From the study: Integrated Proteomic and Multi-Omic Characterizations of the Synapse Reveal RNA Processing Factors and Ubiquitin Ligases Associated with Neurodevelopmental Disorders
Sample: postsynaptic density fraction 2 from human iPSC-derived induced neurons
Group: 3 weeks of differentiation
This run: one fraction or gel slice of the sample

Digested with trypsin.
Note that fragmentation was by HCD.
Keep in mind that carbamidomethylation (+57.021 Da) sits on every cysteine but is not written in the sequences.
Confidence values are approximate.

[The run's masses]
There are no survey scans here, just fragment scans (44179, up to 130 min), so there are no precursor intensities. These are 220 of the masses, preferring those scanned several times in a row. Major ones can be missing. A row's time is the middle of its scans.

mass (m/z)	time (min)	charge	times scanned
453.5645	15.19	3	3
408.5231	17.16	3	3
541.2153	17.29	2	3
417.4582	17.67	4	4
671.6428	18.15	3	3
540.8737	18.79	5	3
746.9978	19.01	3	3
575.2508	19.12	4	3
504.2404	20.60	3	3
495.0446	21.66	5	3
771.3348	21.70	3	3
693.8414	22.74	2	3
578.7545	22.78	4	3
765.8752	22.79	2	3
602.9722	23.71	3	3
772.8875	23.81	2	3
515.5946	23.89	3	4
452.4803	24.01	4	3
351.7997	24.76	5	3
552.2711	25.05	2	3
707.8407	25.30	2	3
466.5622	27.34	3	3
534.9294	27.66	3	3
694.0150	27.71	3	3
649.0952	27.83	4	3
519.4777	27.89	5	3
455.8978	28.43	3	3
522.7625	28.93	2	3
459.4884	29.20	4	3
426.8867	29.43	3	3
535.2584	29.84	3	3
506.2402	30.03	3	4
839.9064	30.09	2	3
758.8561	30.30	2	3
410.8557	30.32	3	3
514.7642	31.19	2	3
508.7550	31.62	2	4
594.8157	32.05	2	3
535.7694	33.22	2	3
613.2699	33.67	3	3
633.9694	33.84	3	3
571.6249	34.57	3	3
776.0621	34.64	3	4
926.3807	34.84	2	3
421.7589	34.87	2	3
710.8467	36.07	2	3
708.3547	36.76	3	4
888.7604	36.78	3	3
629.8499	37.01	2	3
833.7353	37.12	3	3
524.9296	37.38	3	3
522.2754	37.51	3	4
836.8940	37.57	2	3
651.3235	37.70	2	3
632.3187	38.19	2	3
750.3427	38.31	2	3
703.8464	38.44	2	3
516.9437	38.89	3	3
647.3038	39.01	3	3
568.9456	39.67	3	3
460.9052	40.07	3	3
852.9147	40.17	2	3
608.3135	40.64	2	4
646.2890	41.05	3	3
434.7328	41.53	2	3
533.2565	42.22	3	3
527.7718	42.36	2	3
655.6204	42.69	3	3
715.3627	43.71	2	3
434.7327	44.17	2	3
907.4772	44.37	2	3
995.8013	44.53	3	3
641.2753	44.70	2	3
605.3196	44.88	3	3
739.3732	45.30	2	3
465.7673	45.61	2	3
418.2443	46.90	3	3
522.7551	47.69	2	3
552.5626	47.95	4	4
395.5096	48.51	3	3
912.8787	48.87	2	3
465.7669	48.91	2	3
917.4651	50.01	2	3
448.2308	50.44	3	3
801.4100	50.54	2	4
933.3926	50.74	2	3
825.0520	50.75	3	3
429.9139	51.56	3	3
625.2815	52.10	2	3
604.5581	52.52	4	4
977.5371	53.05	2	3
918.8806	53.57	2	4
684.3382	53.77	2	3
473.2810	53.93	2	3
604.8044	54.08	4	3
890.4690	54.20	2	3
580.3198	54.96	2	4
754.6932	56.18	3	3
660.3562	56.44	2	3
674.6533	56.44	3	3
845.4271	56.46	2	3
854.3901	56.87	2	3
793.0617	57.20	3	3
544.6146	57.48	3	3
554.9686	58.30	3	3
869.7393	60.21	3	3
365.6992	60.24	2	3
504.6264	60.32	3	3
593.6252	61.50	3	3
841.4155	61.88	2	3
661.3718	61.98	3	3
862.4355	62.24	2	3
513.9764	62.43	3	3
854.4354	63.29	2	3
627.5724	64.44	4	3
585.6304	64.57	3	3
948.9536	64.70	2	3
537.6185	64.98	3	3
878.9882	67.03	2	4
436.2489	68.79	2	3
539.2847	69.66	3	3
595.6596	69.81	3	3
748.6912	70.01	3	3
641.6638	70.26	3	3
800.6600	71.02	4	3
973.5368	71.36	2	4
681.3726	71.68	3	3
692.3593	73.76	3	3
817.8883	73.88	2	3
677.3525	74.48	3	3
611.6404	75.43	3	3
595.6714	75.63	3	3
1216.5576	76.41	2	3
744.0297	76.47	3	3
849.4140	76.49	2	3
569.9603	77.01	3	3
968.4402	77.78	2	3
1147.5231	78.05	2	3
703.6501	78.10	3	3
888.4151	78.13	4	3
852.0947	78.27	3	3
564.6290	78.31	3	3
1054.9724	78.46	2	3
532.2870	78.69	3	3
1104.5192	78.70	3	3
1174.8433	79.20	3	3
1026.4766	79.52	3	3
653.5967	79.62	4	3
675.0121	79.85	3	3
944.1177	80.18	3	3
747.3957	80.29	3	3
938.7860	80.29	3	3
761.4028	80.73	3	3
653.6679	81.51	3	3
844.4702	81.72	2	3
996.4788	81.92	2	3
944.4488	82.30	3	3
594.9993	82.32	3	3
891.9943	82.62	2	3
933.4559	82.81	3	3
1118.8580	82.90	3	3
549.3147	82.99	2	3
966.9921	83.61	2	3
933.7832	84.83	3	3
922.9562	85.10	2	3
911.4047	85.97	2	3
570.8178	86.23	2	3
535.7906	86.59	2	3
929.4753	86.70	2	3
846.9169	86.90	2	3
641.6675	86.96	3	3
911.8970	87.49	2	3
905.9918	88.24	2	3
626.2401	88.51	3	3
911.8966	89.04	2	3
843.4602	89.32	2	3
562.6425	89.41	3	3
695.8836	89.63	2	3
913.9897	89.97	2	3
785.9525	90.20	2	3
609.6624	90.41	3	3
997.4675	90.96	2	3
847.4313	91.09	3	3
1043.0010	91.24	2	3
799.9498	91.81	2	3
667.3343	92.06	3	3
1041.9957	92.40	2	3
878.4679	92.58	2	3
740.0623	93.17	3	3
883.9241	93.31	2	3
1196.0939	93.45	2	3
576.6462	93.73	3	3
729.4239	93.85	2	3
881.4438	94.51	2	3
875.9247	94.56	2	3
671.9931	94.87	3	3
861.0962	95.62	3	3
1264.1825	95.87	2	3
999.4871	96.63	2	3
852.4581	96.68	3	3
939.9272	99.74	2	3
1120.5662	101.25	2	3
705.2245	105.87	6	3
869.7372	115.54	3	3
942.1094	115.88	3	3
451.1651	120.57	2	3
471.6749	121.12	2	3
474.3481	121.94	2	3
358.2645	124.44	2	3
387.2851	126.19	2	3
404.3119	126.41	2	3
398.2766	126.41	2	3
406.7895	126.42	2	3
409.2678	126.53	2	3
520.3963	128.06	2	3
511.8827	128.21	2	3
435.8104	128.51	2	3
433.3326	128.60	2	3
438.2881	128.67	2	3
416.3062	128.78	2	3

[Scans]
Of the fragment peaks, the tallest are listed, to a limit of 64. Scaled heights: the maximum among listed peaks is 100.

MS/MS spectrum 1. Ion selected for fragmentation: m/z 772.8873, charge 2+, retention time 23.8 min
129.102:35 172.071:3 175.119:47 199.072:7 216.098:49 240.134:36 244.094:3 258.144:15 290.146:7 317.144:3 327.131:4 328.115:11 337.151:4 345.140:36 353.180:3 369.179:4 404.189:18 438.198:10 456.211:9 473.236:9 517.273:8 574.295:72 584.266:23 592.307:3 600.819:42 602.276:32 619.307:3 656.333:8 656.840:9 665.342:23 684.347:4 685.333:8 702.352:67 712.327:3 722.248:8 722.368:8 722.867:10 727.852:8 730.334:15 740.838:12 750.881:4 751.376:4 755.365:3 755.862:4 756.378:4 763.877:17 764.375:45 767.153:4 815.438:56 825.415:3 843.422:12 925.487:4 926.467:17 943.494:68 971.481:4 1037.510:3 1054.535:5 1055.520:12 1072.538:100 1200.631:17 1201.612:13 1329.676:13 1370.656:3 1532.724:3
Annotation: y1 at 175.12; b2-NH3 at 199.07; b2 at 216.10; int EK-H2O at 240.13; int NE at 244.09; int EK at 258.14; y2 at 290.15; a3 at 317.14; b3-H2O at 327.13; b3-NH3 at 328.12; b3 at 345.14; y3 at 404.19; b4-NH3 at 456.21; b4 at 473.24; y4 at 517.27; y5 at 574.30; b5-H2O at 584.27; y10-NH3^2 at 592.31; y10^2 at 600.82; b5 at 602.28; b11-H2O^2 at 619.31; y11-H2O^2 at 656.33; y11-H2O^2 M+1 at 656.84; y11^2 at 665.34; y6-H2O at 684.35; y6-NH3 at 685.33; y6 at 702.35; b6-H2O at 712.33; y12^2 at 722.37; y12^2 M+1 at 722.87; b6 at 730.33; p-H2O^2 at 763.88; p-NH3^2 at 764.38; y7 at 815.44; b7-H2O at 825.42; b7 at 843.42; y8-H2O at 925.49; y8-NH3 at 926.47; y8 at 943.49; b8 at 971.48; y9-H2O at 1054.54; y9-NH3 at 1055.52; y9 at 1072.54; y10 at 1200.63; y11 at 1329.68; b12 at 1370.66
Best match: TNEKEQLQGLNDR (high)
From: Alpha-internexin (INA, Q16352)

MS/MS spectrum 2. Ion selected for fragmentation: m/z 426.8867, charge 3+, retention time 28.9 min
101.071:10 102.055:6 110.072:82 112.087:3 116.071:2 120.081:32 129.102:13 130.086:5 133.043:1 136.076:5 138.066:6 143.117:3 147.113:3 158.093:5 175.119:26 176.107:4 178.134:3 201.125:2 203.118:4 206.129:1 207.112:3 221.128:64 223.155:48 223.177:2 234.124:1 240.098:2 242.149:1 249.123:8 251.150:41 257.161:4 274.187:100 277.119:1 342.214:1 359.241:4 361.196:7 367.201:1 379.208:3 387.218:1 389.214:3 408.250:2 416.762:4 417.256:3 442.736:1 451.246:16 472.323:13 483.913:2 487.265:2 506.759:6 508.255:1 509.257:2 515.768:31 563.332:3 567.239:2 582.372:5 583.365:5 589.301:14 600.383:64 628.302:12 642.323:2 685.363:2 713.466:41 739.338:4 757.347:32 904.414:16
Annotation: imm Q at 101.07; imm E at 102.06; imm R-NH3 at 112.09; imm F at 120.08; y1-NH3 at 158.09; y1 at 175.12; a2 at 221.13; b2 at 249.12; y2-NH3 at 257.16; y2 at 274.19; y6^2 at 387.22; y3 at 389.21; y7-NH3^2 at 442.74; y7^2 at 451.25; y8-H2O^2 at 506.76; y8^2 at 515.77; y9^2 at 589.30
Best match: TFEQRVEDVR (high)
From: Microtubule-associated protein 1 light chain 3 beta 2 (MAP1LC3B2, A6NCE7) (or a close relative)

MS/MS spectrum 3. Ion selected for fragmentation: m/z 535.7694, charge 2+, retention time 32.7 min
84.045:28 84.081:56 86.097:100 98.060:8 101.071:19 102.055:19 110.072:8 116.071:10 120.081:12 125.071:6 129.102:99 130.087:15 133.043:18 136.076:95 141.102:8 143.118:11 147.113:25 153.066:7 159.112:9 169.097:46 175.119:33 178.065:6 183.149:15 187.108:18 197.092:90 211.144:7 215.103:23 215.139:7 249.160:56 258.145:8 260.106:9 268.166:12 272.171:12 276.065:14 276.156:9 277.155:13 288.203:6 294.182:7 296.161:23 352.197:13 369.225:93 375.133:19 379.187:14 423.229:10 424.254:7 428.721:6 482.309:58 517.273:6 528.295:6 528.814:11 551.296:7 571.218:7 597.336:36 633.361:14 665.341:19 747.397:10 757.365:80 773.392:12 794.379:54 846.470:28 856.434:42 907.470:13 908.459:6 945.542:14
Annotation: imm E-H2O at 84.05; imm L/I at 86.10; imm Q at 101.07; imm E at 102.06; imm F at 120.08; imm Y at 136.08; y1 at 175.12; a2 at 249.16; b2 at 277.16; y3 at 423.23; y4 at 551.30; y5 at 665.34; y6 at 794.38; y7 at 907.47
Best match: YLENQTFR (high)
From: Kinesin-like protein KIF2A (KIF2A, O00139)

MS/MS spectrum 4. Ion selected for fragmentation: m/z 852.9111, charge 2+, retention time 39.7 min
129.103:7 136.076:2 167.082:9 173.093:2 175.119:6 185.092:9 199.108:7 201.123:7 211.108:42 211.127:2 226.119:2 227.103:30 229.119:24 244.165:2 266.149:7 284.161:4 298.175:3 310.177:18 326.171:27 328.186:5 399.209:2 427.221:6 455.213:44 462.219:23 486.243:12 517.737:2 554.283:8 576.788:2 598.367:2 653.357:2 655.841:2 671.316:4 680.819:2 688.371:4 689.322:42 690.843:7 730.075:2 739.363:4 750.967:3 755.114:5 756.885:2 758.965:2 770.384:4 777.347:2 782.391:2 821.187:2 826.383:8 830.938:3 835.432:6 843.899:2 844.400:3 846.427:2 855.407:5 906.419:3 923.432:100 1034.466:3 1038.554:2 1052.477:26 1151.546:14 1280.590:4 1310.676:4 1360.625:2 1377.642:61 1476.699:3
Annotation: y1 at 175.12; int PE-CO at 199.11; a2 at 201.12; b2-H2O at 211.11; int PQ at 226.12; int PE at 227.10; b2 at 229.12; int TVP at 298.18; b3-H2O at 310.18; int VPE at 326.17; b3 at 328.19; y3 at 399.21; int TVPE at 427.22; int PEVE at 455.21; y8^2 at 462.22; y4 at 486.24; y9-H2O^2 at 517.74; b5 at 554.28; b6 at 653.36; y12-NH3^2 at 680.82; y12^2 at 689.32; b7 at 782.39; y7 at 826.38; p-H2O^2 at 843.90; p-NH3^2 at 844.40; y8-NH3 at 906.42; y8 at 923.43; y9-H2O at 1034.47; y9 at 1052.48; y10 at 1151.55; y11 at 1280.59; y12-NH3 at 1360.63; y12 at 1377.64; y13 at 1476.70
Best match: (+26.02)-TTVPEVEPPQDSHSR (fairly high)
From: Peripherin (PRPH, P41219)

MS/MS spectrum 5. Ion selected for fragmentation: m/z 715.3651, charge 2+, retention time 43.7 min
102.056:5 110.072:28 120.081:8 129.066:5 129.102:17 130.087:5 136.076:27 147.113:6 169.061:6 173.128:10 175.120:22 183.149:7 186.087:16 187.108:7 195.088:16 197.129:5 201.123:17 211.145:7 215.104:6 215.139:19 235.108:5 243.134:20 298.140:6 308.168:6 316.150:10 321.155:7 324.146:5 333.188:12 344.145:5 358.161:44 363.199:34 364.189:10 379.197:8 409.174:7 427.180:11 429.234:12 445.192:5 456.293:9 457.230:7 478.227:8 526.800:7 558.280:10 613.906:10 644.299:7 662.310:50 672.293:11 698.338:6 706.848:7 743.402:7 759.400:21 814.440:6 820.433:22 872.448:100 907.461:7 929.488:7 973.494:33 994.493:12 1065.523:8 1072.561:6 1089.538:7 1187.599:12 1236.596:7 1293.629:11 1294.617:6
Annotation: imm E at 102.06; int VT-CO at 173.13; y1 at 175.12; int PI-CO at 183.15; int DV-CO at 187.11; int VT at 201.12; int PI at 211.15; int DV at 215.10; a2 at 215.14; b2 at 243.13; int DVT-H2O at 298.14; int DVT at 316.15; int EDV at 344.15; b3 at 358.16; y3 at 363.20; y7-H2O^2 at 379.20; a4 at 429.23; int EDVT at 445.19; b4 at 457.23; y4 at 478.23; b5 at 558.28; y6-H2O at 644.30; y6 at 662.31; p-NH3^2 at 706.85; y8 at 872.45; y9 at 973.49; y10 at 1072.56; y11 at 1187.60
Best match: IEDVTPIPSDSTR (high)
From: Small ribosomal subunit protein uS11 (RPS14, P62263)
Probably mixed in: HGFCGIPITDTGR (2+, m/z 715.85): b2 at 195.09; y3 at 333.19; b6 at 672.29; y7 at 759.40; y10 at 1089.54; y12 at 1293.63

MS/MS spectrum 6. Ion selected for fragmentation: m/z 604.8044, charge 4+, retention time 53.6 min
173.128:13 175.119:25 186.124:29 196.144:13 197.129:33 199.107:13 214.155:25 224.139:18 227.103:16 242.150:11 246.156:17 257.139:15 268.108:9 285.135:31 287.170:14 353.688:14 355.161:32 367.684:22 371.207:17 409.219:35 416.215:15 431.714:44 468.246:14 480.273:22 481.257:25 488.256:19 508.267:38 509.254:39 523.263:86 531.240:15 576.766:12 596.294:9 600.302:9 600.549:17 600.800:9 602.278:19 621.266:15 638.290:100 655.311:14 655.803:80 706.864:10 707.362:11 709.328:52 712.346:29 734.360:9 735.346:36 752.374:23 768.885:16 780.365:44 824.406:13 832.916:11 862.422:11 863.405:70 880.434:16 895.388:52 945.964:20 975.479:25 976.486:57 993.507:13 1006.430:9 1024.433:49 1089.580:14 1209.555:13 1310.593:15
Annotation: y1 at 175.12; int GK at 186.12; int PE-CO at 199.11; a2 at 214.16; b2-H2O at 224.14; int PE at 227.10; b2 at 242.15; y2 at 246.16; int FH-CO at 257.14; int FH at 285.14; int TGK at 287.17; int PEQ at 355.16; b6-H2O^2 at 367.68; b3-H2O at 371.21; y3 at 409.22; int TGKE at 416.22; b7-H2O^2 at 431.71; int PEQL at 468.25; b8-H2O^2 at 488.26; b4-H2O at 508.27; b4-NH3 at 509.25; y4 at 523.26; y10^2 at 576.77; p-H2O^4 at 600.30; p-NH3^4 at 600.55; p-NH3^4 M+1 at 600.80; y5-NH3 at 621.27; y5 at 638.29; y12^2 at 655.80; y6 at 709.33; y13^2 at 712.35; b6-H2O at 734.36; b6-NH3 at 735.35; b6 at 752.37; y14^2 at 768.89; y7 at 780.37; y15-NH3^2 at 824.41; y15^2 at 832.92; b7-H2O at 862.42; b7-NH3 at 863.41; b7 at 880.43; y8 at 895.39; y17^2 at 945.96; b8-NH3 at 976.49; b8 at 993.51; y9-H2O at 1006.43; y9 at 1024.43; b9-NH3 at 1089.58; y11 at 1209.56; y12 at 1310.59
Best match: QLFHPEQLITGKEDAAN(+0.98)NYAR (high)
From: Tubulin alpha-1A chain (TUBA1A, Q71U36) (or a close relative)

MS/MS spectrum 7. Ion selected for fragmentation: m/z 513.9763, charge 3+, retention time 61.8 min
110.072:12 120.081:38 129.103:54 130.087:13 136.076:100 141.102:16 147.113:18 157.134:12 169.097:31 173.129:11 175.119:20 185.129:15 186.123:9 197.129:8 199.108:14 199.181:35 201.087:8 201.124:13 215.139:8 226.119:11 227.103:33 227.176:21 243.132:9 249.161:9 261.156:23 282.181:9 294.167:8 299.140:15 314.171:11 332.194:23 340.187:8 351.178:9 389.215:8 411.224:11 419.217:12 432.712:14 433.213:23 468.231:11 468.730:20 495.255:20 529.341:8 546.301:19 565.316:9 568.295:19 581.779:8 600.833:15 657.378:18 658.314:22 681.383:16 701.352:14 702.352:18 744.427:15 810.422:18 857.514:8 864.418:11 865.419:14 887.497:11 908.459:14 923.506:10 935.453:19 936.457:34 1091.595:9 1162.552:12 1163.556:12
Annotation: y1-H2O at 129.10; y1-NH3 at 130.09; y1 at 147.11; y2-H2O at 186.12; a2 at 199.18; b2 at 227.18; y3 at 332.19; y4 at 389.22; y10^2 at 565.32; y11^2 at 600.83; y12^2 at 657.38; y8 at 887.50
Best match: ILLAELEQLKGQGK (high)
From: Vimentin (VIM, P08670)
Probably mixed in: KISSIQSIVPALEIANAHR (4+, m/z 512.55): y1 at 175.12; y5 at 568.30; y6 at 681.38; b7 at 744.43; y7 at 810.42; b8 at 857.51; y8 at 923.51; y10 at 1091.60

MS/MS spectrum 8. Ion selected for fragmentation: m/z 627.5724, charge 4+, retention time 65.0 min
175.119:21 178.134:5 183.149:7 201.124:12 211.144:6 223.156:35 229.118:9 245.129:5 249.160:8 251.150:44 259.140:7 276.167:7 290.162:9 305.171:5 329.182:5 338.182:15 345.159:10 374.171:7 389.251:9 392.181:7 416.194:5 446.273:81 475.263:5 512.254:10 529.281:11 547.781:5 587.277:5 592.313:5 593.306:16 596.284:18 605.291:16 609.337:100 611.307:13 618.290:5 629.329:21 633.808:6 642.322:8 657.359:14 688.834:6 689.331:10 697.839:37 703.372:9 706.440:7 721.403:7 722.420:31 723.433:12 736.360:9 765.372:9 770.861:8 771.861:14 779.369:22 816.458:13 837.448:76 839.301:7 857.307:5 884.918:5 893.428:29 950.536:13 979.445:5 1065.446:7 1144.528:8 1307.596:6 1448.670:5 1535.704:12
Annotation: y1 at 175.12; int IS at 201.12; a2 at 223.16; int LD at 229.12; int PF at 245.13; b2 at 251.15; y2-NH3 at 259.14; y2 at 276.17; y5^2 at 305.17; b3 at 338.18; int PFE at 374.17; y3 at 389.25; int YLD at 392.18; y4 at 446.27; b10^2 at 547.78; y5-NH3 at 592.31; b6 at 593.31; b11^2 at 605.29; y5 at 609.34; b12^2 at 633.81; b13-H2O^2 at 688.83; b13-NH3^2 at 689.33; b13^2 at 697.84; b7 at 721.40; y6 at 722.42; b14-NH3^2 at 770.86; b14^2 at 779.37; y7 at 837.45; b16-NH3^2 at 884.92; b16^2 at 893.43; y8 at 950.54
Best match: HISPSAKPFEN(+0.98)GQYLDIYGITR (fairly high)
From: Neuronal growth regulator 1 (NEGR1, Q7Z3B1)

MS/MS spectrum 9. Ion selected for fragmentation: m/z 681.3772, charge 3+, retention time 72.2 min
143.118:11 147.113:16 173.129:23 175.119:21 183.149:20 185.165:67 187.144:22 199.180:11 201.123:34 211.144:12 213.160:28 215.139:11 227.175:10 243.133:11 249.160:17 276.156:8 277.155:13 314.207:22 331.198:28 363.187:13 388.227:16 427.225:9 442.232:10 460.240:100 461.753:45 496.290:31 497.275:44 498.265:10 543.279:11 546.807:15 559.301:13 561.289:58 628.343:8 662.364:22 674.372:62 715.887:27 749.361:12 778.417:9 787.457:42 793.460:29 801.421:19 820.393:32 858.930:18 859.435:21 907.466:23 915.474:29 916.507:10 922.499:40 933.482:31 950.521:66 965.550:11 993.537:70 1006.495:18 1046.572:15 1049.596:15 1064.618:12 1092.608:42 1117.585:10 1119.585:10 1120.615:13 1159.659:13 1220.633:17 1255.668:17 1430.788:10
Annotation: y1 at 147.11; int SL-CO at 173.13; int PL-CO at 183.15; int IT-CO at 187.14; int LI-CO at 199.18; int SL at 201.12; int PL at 211.14; int IT at 215.14; int LI at 227.18; int LE at 243.13; int YL-CO at 249.16; y2 at 276.16; int YL at 277.16; y3 at 363.19; b7-H2O^2 at 388.23; y4-H2O at 442.23; y4 at 460.24; b8^2 at 461.75; b4 at 496.29; b9^2 at 497.28; y5-H2O at 543.28; b10^2 at 546.81; y5 at 561.29; b11^2 at 628.34; b6-H2O at 662.36; y6 at 674.37; y7 at 787.46; b7 at 793.46; b8 at 922.50; y8 at 950.52; b9 at 993.54; y9 at 1049.60; a10 at 1064.62; b10 at 1092.61; b11 at 1255.67
Best match: REPLPSLEAVYLITPSEK (high)
From: Syntaxin-binding protein 1 (STXBP1, P61764)

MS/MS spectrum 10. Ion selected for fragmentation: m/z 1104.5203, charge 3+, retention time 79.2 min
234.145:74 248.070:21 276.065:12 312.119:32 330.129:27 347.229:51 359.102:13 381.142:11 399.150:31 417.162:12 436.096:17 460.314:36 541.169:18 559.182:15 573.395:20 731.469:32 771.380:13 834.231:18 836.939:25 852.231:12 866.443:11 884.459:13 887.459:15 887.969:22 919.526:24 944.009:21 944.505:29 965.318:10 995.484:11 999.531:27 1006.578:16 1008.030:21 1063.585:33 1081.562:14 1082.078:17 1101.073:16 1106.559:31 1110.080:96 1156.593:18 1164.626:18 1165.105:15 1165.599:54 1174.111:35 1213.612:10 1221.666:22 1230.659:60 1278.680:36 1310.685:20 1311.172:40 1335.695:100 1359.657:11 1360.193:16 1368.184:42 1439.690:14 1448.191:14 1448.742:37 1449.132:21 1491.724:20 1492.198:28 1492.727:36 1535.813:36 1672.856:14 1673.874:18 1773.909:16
Annotation: y2 at 234.15; int SC at 248.07; int CD at 276.07; b3-H2O at 312.12; b3 at 330.13; y3 at 347.23; b4-H2O at 399.15; b4 at 417.16; int CDC at 436.10; y4 at 460.31; b5-H2O at 559.18; y5 at 573.40; y7 at 731.47; b7-H2O at 834.23; y18^2 at 836.94; y19^2 at 887.46; y19^2 M+1 at 887.97; y9 at 919.53; y20^2 at 944.01; y20^2 M+1 at 944.51; b8 at 965.32; y21-NH3^2 at 999.53; y10 at 1006.58; y21^2 at 1008.03; y11 at 1063.59; y22^2 at 1081.56; y23-H2O^2 at 1101.07; y23^2 at 1110.08; y12 at 1164.63; y24-H2O^2 at 1165.11; y24-NH3^2 at 1165.60; y24^2 at 1174.11; y13 at 1221.67; y25^2 at 1230.66; y14 at 1278.68; y26^2 at 1310.69; y15 at 1335.70; y27-NH3^2 at 1359.66; y27^2 at 1368.18; y28-NH3^2 at 1439.69; y28^2 at 1448.19; y29^2 at 1491.72; y17 at 1535.81; y18 at 1672.86; y19 at 1773.91
Best match: EAESCDCLQGFQLTHSLGGGTGSGMGTLLISK (low); or EAESCDCLQGFQLTHSLGGGTGSGMGTLLLSK (low)
The sequence fits with Ile and with Leu.
From: Tubulin beta chain (TUBB, P07437) (or a close relative)

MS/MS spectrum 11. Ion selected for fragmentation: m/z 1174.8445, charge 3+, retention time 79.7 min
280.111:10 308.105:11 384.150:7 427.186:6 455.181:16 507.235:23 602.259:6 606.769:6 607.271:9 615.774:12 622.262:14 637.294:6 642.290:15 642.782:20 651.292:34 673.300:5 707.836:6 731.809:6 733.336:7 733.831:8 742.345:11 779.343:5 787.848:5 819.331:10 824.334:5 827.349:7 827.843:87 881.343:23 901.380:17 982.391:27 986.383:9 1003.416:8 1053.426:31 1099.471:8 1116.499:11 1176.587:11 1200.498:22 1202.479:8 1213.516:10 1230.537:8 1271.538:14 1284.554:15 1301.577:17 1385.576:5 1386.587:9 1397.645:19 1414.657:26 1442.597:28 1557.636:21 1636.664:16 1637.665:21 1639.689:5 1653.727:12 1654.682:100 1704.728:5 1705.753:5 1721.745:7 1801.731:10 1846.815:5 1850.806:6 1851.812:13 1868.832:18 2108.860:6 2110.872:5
Annotation: int CF-CO at 280.11; int CF at 308.11; int PN(+0.98)GN at 384.15; y4 at 507.24; int PN(+0.98)GNAF at 602.26; b11-H2O^2 at 606.77; b11-H2O^2 M+1 at 607.27; b11^2 at 615.77; y5 at 622.26; b12-H2O^2 at 642.29; b12-NH3^2 at 642.78; b12^2 at 651.29; b13^2 at 707.84; b14-NH3^2 at 779.34; b14^2 at 787.85; y16-NH3^2 at 819.33; y16^2 at 827.84; y8 at 881.34; y17^2 at 901.38; y9 at 982.39; b9-NH3 at 986.38; b9 at 1003.42; y10 at 1053.43; b10-NH3 at 1099.47; b10 at 1116.50; y11 at 1200.50; b11-NH3 at 1213.52; b11 at 1230.54; y12 at 1271.54; b12-NH3 at 1284.55; b12 at 1301.58; y13 at 1385.58; y13 M+1 at 1386.59; b13-NH3 at 1397.65; b13 at 1414.66; y14 at 1442.60; y15 at 1557.64; y16-H2O at 1636.66; y16-NH3 at 1637.67; y16 at 1654.68; b15-NH3 at 1704.73; b15 at 1721.75; y17 at 1801.73; b16-H2O at 1850.81; b16-NH3 at 1851.81; b16 at 1868.83; y19 at 2108.86
Best match: QTFTGHESDINAICFFPN(+0.98)GNAFATGSDDATCR (high)
From: Guanine nucleotide-binding protein G(I)/G(S)/G(T) subunit beta-1 (GNB1, P62873)

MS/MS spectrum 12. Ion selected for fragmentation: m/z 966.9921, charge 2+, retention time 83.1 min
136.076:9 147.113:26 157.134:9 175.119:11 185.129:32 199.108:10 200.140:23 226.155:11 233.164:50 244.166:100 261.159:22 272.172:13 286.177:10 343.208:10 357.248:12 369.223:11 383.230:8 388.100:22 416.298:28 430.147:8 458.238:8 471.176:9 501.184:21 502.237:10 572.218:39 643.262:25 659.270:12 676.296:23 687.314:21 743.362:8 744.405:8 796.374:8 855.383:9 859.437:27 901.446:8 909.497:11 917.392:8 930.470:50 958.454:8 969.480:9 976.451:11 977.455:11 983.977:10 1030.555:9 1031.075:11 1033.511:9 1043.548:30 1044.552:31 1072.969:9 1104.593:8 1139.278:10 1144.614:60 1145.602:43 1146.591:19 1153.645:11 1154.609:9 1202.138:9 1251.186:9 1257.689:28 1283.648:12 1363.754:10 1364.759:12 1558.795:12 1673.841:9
Annotation: y1 at 147.11; y2-H2O at 226.16; a2 at 233.16; y2 at 244.17; b2 at 261.16; int TLA at 286.18; y3 at 357.25; b6-NH3 at 659.27; b6 at 676.30; y6 at 744.41; y7 at 859.44; y8 at 930.47; y9 at 1043.55; y9 M+1 at 1044.55; y10 at 1144.61; y11 at 1257.69
Best match: FLDGNELTLADCNLLPK (high)
From: Chloride intracellular channel protein 1 (CLIC1, O00299)

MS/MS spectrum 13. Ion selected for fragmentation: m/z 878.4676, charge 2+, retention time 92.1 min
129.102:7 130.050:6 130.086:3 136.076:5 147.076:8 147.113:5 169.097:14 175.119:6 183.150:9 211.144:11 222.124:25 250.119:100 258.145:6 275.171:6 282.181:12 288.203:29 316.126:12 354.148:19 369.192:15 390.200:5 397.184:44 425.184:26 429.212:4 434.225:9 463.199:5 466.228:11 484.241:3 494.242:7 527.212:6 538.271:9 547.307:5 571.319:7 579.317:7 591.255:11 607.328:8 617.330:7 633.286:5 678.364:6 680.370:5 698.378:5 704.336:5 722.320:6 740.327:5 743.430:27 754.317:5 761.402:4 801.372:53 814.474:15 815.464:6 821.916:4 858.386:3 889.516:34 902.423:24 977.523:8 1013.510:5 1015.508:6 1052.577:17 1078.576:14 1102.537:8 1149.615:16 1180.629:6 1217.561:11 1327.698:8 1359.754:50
Annotation: imm Y at 136.08; y1 at 175.12; a2 at 183.15; b2 at 211.14; y2 at 288.20; b3 at 429.21; b5 at 704.34; y12^2 at 821.92; y7 at 889.52; y8 at 1052.58; y9 at 1180.63; y10 at 1327.70
Best match: IPW(+31.99)FQYPIIYDIR (fairly high)
From: Prohibitin-2 (PHB2, Q99623)

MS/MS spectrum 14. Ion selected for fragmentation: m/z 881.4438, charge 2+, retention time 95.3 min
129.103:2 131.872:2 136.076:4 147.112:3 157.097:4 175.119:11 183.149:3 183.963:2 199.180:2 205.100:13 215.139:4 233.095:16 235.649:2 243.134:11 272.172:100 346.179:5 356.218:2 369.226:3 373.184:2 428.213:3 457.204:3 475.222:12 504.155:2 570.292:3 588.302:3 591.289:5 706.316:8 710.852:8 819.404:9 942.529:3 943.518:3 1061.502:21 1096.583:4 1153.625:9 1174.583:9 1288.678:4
Annotation: y1 at 175.12; a2 at 205.10; int LE-CO at 215.14; b2 at 233.10; int LE at 243.13; y2 at 272.17; b3 at 346.18; int LEL at 356.22; b4 at 475.22; b5-H2O at 570.29; b5 at 588.30; y5 at 591.29; y6 at 706.32; y7 at 819.40; y9 at 1061.50; y10 at 1174.58
Best match: TMLELINQLDGFDPR (high)
From: 26S proteasome regulatory subunit 7 (PSMC2, P35998)

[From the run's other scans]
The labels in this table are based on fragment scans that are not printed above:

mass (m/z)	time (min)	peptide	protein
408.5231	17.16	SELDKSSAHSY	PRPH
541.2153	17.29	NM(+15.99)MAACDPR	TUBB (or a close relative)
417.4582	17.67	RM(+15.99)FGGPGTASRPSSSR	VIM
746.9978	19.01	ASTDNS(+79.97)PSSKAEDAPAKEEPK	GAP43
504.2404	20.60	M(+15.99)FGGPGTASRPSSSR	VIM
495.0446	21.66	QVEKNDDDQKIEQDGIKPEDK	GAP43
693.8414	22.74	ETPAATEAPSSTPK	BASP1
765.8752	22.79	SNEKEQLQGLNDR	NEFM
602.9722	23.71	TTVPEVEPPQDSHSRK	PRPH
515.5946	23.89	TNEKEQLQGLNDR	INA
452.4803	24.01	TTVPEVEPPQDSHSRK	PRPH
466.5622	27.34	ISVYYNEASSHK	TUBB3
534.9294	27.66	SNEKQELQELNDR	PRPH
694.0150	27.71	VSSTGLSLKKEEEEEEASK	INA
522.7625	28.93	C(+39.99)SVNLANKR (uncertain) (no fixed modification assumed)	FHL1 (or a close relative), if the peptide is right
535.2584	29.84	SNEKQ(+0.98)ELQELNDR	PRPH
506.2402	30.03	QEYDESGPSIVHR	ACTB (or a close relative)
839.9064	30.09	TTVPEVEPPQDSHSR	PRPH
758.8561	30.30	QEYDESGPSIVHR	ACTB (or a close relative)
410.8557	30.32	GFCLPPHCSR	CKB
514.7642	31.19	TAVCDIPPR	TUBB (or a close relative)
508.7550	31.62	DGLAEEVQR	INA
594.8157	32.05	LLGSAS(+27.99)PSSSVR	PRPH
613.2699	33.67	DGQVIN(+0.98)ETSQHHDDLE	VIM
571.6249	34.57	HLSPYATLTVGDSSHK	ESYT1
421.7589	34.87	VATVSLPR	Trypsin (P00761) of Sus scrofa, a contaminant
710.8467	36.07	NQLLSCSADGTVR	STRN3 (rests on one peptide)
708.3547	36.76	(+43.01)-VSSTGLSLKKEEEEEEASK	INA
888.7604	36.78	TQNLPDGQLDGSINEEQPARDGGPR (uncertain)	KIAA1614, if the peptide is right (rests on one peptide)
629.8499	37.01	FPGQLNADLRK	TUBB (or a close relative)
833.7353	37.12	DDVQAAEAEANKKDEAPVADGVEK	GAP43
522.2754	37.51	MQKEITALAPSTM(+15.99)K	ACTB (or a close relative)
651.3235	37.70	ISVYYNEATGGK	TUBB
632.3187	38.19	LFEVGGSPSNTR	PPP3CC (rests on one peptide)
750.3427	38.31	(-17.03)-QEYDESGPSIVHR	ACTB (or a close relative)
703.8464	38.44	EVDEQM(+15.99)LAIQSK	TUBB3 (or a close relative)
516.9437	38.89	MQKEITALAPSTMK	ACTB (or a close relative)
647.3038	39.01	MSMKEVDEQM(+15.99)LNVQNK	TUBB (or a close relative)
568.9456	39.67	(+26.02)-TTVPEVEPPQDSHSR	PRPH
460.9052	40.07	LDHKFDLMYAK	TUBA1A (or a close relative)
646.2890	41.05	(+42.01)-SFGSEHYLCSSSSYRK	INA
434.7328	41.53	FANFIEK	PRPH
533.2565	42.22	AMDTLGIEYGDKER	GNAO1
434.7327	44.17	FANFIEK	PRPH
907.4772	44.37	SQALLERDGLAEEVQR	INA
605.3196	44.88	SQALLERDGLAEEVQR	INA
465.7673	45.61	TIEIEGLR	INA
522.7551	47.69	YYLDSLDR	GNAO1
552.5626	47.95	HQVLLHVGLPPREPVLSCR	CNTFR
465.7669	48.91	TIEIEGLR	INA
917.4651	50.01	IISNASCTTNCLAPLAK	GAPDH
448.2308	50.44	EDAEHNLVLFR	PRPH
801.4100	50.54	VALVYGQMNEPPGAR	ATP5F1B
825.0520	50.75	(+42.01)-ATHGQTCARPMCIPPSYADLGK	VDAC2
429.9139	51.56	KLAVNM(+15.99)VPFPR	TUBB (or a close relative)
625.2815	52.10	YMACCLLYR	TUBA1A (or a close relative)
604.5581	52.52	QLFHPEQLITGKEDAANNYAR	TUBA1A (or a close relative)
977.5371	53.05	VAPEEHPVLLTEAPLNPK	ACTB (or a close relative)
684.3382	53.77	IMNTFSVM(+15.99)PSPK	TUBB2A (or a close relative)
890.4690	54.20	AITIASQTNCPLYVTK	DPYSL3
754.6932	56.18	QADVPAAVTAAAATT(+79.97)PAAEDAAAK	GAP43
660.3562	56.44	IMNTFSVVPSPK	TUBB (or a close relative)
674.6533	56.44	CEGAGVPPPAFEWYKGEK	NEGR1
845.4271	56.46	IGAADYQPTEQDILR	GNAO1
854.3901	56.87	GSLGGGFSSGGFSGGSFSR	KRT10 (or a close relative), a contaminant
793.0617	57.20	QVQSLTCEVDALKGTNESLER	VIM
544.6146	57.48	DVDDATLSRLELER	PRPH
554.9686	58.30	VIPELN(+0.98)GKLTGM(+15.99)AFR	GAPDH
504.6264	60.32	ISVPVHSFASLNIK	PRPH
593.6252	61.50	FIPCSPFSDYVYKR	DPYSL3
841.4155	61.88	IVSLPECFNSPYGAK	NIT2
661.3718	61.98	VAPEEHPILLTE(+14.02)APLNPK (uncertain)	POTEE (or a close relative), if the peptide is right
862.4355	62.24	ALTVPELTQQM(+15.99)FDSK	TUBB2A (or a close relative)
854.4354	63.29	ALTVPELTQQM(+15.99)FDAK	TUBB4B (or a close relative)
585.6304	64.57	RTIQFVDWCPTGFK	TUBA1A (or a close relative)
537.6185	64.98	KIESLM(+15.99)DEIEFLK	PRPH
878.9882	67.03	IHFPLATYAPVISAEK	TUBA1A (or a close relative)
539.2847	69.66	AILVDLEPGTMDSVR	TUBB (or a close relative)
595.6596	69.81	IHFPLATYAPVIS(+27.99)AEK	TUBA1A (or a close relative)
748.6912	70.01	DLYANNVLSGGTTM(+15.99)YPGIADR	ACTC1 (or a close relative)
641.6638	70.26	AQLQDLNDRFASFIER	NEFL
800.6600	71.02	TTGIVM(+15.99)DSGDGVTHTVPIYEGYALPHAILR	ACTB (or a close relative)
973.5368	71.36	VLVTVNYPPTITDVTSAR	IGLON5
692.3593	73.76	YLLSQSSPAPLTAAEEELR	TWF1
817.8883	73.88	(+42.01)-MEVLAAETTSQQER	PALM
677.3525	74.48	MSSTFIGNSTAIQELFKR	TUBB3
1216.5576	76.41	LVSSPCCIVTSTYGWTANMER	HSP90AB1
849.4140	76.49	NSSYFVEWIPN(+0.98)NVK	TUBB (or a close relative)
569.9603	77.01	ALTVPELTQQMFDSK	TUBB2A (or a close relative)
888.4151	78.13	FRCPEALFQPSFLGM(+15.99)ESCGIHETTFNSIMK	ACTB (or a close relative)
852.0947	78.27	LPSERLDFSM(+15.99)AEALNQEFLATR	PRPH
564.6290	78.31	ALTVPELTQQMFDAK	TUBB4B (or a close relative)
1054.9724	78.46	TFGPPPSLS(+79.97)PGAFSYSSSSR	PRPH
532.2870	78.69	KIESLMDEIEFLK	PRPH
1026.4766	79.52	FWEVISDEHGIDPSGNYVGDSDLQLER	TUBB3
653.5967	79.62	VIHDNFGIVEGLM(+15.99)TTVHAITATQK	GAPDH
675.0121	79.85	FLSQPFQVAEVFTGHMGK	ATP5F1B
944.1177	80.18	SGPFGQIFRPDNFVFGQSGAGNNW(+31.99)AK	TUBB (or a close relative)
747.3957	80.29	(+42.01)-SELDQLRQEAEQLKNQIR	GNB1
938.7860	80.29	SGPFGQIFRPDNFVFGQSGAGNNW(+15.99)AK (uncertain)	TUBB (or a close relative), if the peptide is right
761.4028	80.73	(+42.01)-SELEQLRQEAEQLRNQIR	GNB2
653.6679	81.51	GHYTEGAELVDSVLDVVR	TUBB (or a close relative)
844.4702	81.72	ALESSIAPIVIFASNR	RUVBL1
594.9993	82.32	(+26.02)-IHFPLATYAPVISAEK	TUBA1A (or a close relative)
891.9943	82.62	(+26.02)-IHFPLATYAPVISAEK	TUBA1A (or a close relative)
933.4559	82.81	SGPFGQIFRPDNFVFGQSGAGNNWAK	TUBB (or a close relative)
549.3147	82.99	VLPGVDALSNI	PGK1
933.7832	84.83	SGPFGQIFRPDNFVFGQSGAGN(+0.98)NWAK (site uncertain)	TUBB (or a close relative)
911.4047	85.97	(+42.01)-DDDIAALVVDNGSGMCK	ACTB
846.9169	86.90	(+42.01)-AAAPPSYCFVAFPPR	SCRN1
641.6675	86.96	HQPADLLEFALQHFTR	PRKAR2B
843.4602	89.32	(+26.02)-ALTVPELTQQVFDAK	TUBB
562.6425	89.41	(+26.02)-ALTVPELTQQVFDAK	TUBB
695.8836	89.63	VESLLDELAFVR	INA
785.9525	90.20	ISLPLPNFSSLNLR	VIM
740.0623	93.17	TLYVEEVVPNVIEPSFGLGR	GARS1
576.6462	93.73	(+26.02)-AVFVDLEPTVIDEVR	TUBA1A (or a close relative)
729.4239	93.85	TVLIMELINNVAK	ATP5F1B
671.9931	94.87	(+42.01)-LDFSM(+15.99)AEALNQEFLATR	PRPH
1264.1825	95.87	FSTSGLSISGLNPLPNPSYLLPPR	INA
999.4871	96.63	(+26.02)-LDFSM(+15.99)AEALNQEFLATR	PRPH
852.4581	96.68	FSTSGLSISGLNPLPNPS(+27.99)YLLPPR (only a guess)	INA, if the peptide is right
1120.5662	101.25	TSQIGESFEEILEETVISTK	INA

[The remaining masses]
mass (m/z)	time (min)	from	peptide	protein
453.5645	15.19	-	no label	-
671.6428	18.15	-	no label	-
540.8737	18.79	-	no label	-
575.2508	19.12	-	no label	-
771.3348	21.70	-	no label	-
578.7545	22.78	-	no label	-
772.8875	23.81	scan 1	TNEKEQLQGLNDR	INA
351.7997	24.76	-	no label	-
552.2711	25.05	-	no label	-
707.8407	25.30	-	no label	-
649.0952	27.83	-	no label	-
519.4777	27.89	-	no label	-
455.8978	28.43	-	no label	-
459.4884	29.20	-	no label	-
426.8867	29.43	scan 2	TFEQRVEDVR	MAP1LC3B2 (or a close relative)
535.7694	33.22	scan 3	YLENQTFR	KIF2A
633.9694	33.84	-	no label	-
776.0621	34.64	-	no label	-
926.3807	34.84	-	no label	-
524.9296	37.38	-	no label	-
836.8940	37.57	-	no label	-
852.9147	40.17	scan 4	(+26.02)-TTVPEVEPPQDSHSR	PRPH
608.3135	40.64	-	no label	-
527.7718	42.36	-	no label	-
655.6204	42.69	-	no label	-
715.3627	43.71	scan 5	IEDVTPIPSDSTR	RPS14
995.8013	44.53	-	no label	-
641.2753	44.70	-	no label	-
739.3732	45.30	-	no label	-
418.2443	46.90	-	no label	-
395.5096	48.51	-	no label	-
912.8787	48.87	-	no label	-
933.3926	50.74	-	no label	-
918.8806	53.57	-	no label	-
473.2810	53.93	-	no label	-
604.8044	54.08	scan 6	QLFHPEQLITGKEDAAN(+0.98)NYAR	TUBA1A (or a close relative)
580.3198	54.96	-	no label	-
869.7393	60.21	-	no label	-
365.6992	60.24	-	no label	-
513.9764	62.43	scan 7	ILLAELEQLKGQGK	VIM
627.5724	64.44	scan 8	HISPSAKPFEN(+0.98)GQYLDIYGITR	NEGR1
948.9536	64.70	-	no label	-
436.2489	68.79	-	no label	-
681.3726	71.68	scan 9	REPLPSLEAVYLITPSEK	STXBP1
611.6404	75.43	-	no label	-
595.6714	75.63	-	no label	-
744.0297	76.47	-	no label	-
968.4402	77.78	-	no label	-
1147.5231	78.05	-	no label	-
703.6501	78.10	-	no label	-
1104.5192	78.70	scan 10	EAESCDCLQGFQLTHSLGGGTGSGMGTLLISK (I or L uncertain)	TUBB (or a close relative)
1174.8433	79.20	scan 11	QTFTGHESDINAICFFPN(+0.98)GNAFATGSDDATCR	GNB1
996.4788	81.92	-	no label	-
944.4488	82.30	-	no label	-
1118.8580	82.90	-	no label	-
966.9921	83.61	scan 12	FLDGNELTLADCNLLPK	CLIC1
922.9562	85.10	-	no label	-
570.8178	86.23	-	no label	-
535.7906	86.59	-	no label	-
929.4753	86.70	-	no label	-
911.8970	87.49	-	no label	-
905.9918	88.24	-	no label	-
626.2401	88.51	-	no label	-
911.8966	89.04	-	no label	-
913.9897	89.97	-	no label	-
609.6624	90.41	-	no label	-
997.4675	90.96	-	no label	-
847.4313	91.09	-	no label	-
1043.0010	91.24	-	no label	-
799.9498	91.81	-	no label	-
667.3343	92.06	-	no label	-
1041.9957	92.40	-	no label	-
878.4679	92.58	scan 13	IPW(+31.99)FQYPIIYDIR	PHB2
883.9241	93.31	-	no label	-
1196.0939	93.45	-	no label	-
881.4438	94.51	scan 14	TMLELINQLDGFDPR	PSMC2
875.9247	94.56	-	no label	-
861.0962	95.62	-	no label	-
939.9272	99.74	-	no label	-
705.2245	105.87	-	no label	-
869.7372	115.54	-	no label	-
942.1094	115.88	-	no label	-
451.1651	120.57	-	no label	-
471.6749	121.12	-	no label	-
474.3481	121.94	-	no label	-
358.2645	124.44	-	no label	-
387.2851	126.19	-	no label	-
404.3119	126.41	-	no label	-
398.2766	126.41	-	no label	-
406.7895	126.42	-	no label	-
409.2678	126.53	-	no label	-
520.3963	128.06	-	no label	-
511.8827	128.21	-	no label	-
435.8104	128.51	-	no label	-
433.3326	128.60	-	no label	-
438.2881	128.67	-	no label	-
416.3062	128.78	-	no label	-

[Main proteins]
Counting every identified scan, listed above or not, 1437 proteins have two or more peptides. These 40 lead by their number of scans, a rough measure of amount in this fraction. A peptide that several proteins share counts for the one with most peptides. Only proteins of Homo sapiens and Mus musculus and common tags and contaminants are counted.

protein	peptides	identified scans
Peripherin (PRPH, P41219)	84	703
Actin, cytoplasmic 1 (ACTB, P60709)	66	614
Tubulin alpha-1A chain (TUBA1A, Q71U36) (or a close relative)	64	601
Alpha-internexin (INA, Q16352)	57	542
Tubulin beta chain (TUBB, P07437)	56	500
Vimentin (VIM, P08670)	64	289
Neuromodulin (GAP43, P17677)	36	154
Tubulin beta-3 chain (TUBB3, Q13509)	20	127
Neurofilament medium polypeptide (NEFM, P07197)	53	118
Glyceraldehyde-3-phosphate dehydrogenase (GAPDH, P04406)	31	115
Guanine nucleotide-binding protein G(o) subunit alpha (GNAO1, P09471)	22	94
Keratin, type II cytoskeletal 1 (KRT1, P04264), a common contaminant	40	88
ATP synthase F(1) complex subunit beta, mitochondrial (ATP5F1B, P06576)	24	87
Tubulin beta-2A chain (TUBB2A, Q13885)	12	87
Elongation factor 1-alpha 1 (EEF1A1, P68104) (or a close relative)	31	84
Albumin (ALB, P02769, Bos taurus), a common contaminant	51	83
Pyruvate kinase PKM (PKM, P14618)	36	81
ATP synthase F(1) complex subunit alpha, mitochondrial (ATP5F1A, P25705)	34	79
Keratin, type II cytoskeletal 8 (KRT8, P05787)	35	77
Guanine nucleotide-binding protein G(I)/G(S)/G(T) subunit beta-1 (GNB1, P62873)	21	77
60 kDa heat shock protein, mitochondrial (HSPD1, P10809)	38	75
Brain acid soluble protein 1 (BASP1, P80723)	25	70
Neurofilament light polypeptide (NEFL, P07196)	34	63
T-complex protein 1 subunit beta (CCT2, P78371)	31	60
Heat shock protein HSP 90-beta (HSP90AB1, P08238)	35	59
T-complex protein 1 subunit delta (CCT4, P50991)	28	58
Creatine kinase B-type (CKB, P12277)	20	57
Keratin, type I cytoskeletal 10 (KRT10, P13645), a common contaminant	31	55
Heat shock cognate 71 kDa protein (HSPA8, P11142)	28	55
Keratin, type I cytoskeletal 9 (KRT9, P35527), a common contaminant	26	54
Keratin, type I cytoskeletal 18 (KRT18, P05783)	32	53
Dihydropyrimidinase-related protein 3 (DPYSL3, Q14195)	30	50
Phosphoglycerate kinase 1 (PGK1, P00558)	22	50
T-complex protein 1 subunit theta (CCT8, P50990)	32	48
T-complex protein 1 subunit gamma (CCT3, P49368)	31	48
Coronin-1C (CORO1C, Q9ULV4)	26	48
T-complex protein 1 subunit eta (CCT7, Q99832)	27	47
Fascin (FSCN1, Q16658)	26	47
Myosin-9 (MYH9, P35579)	35	46
Neuronal migration protein doublecortin (DCX, O43602)	27	45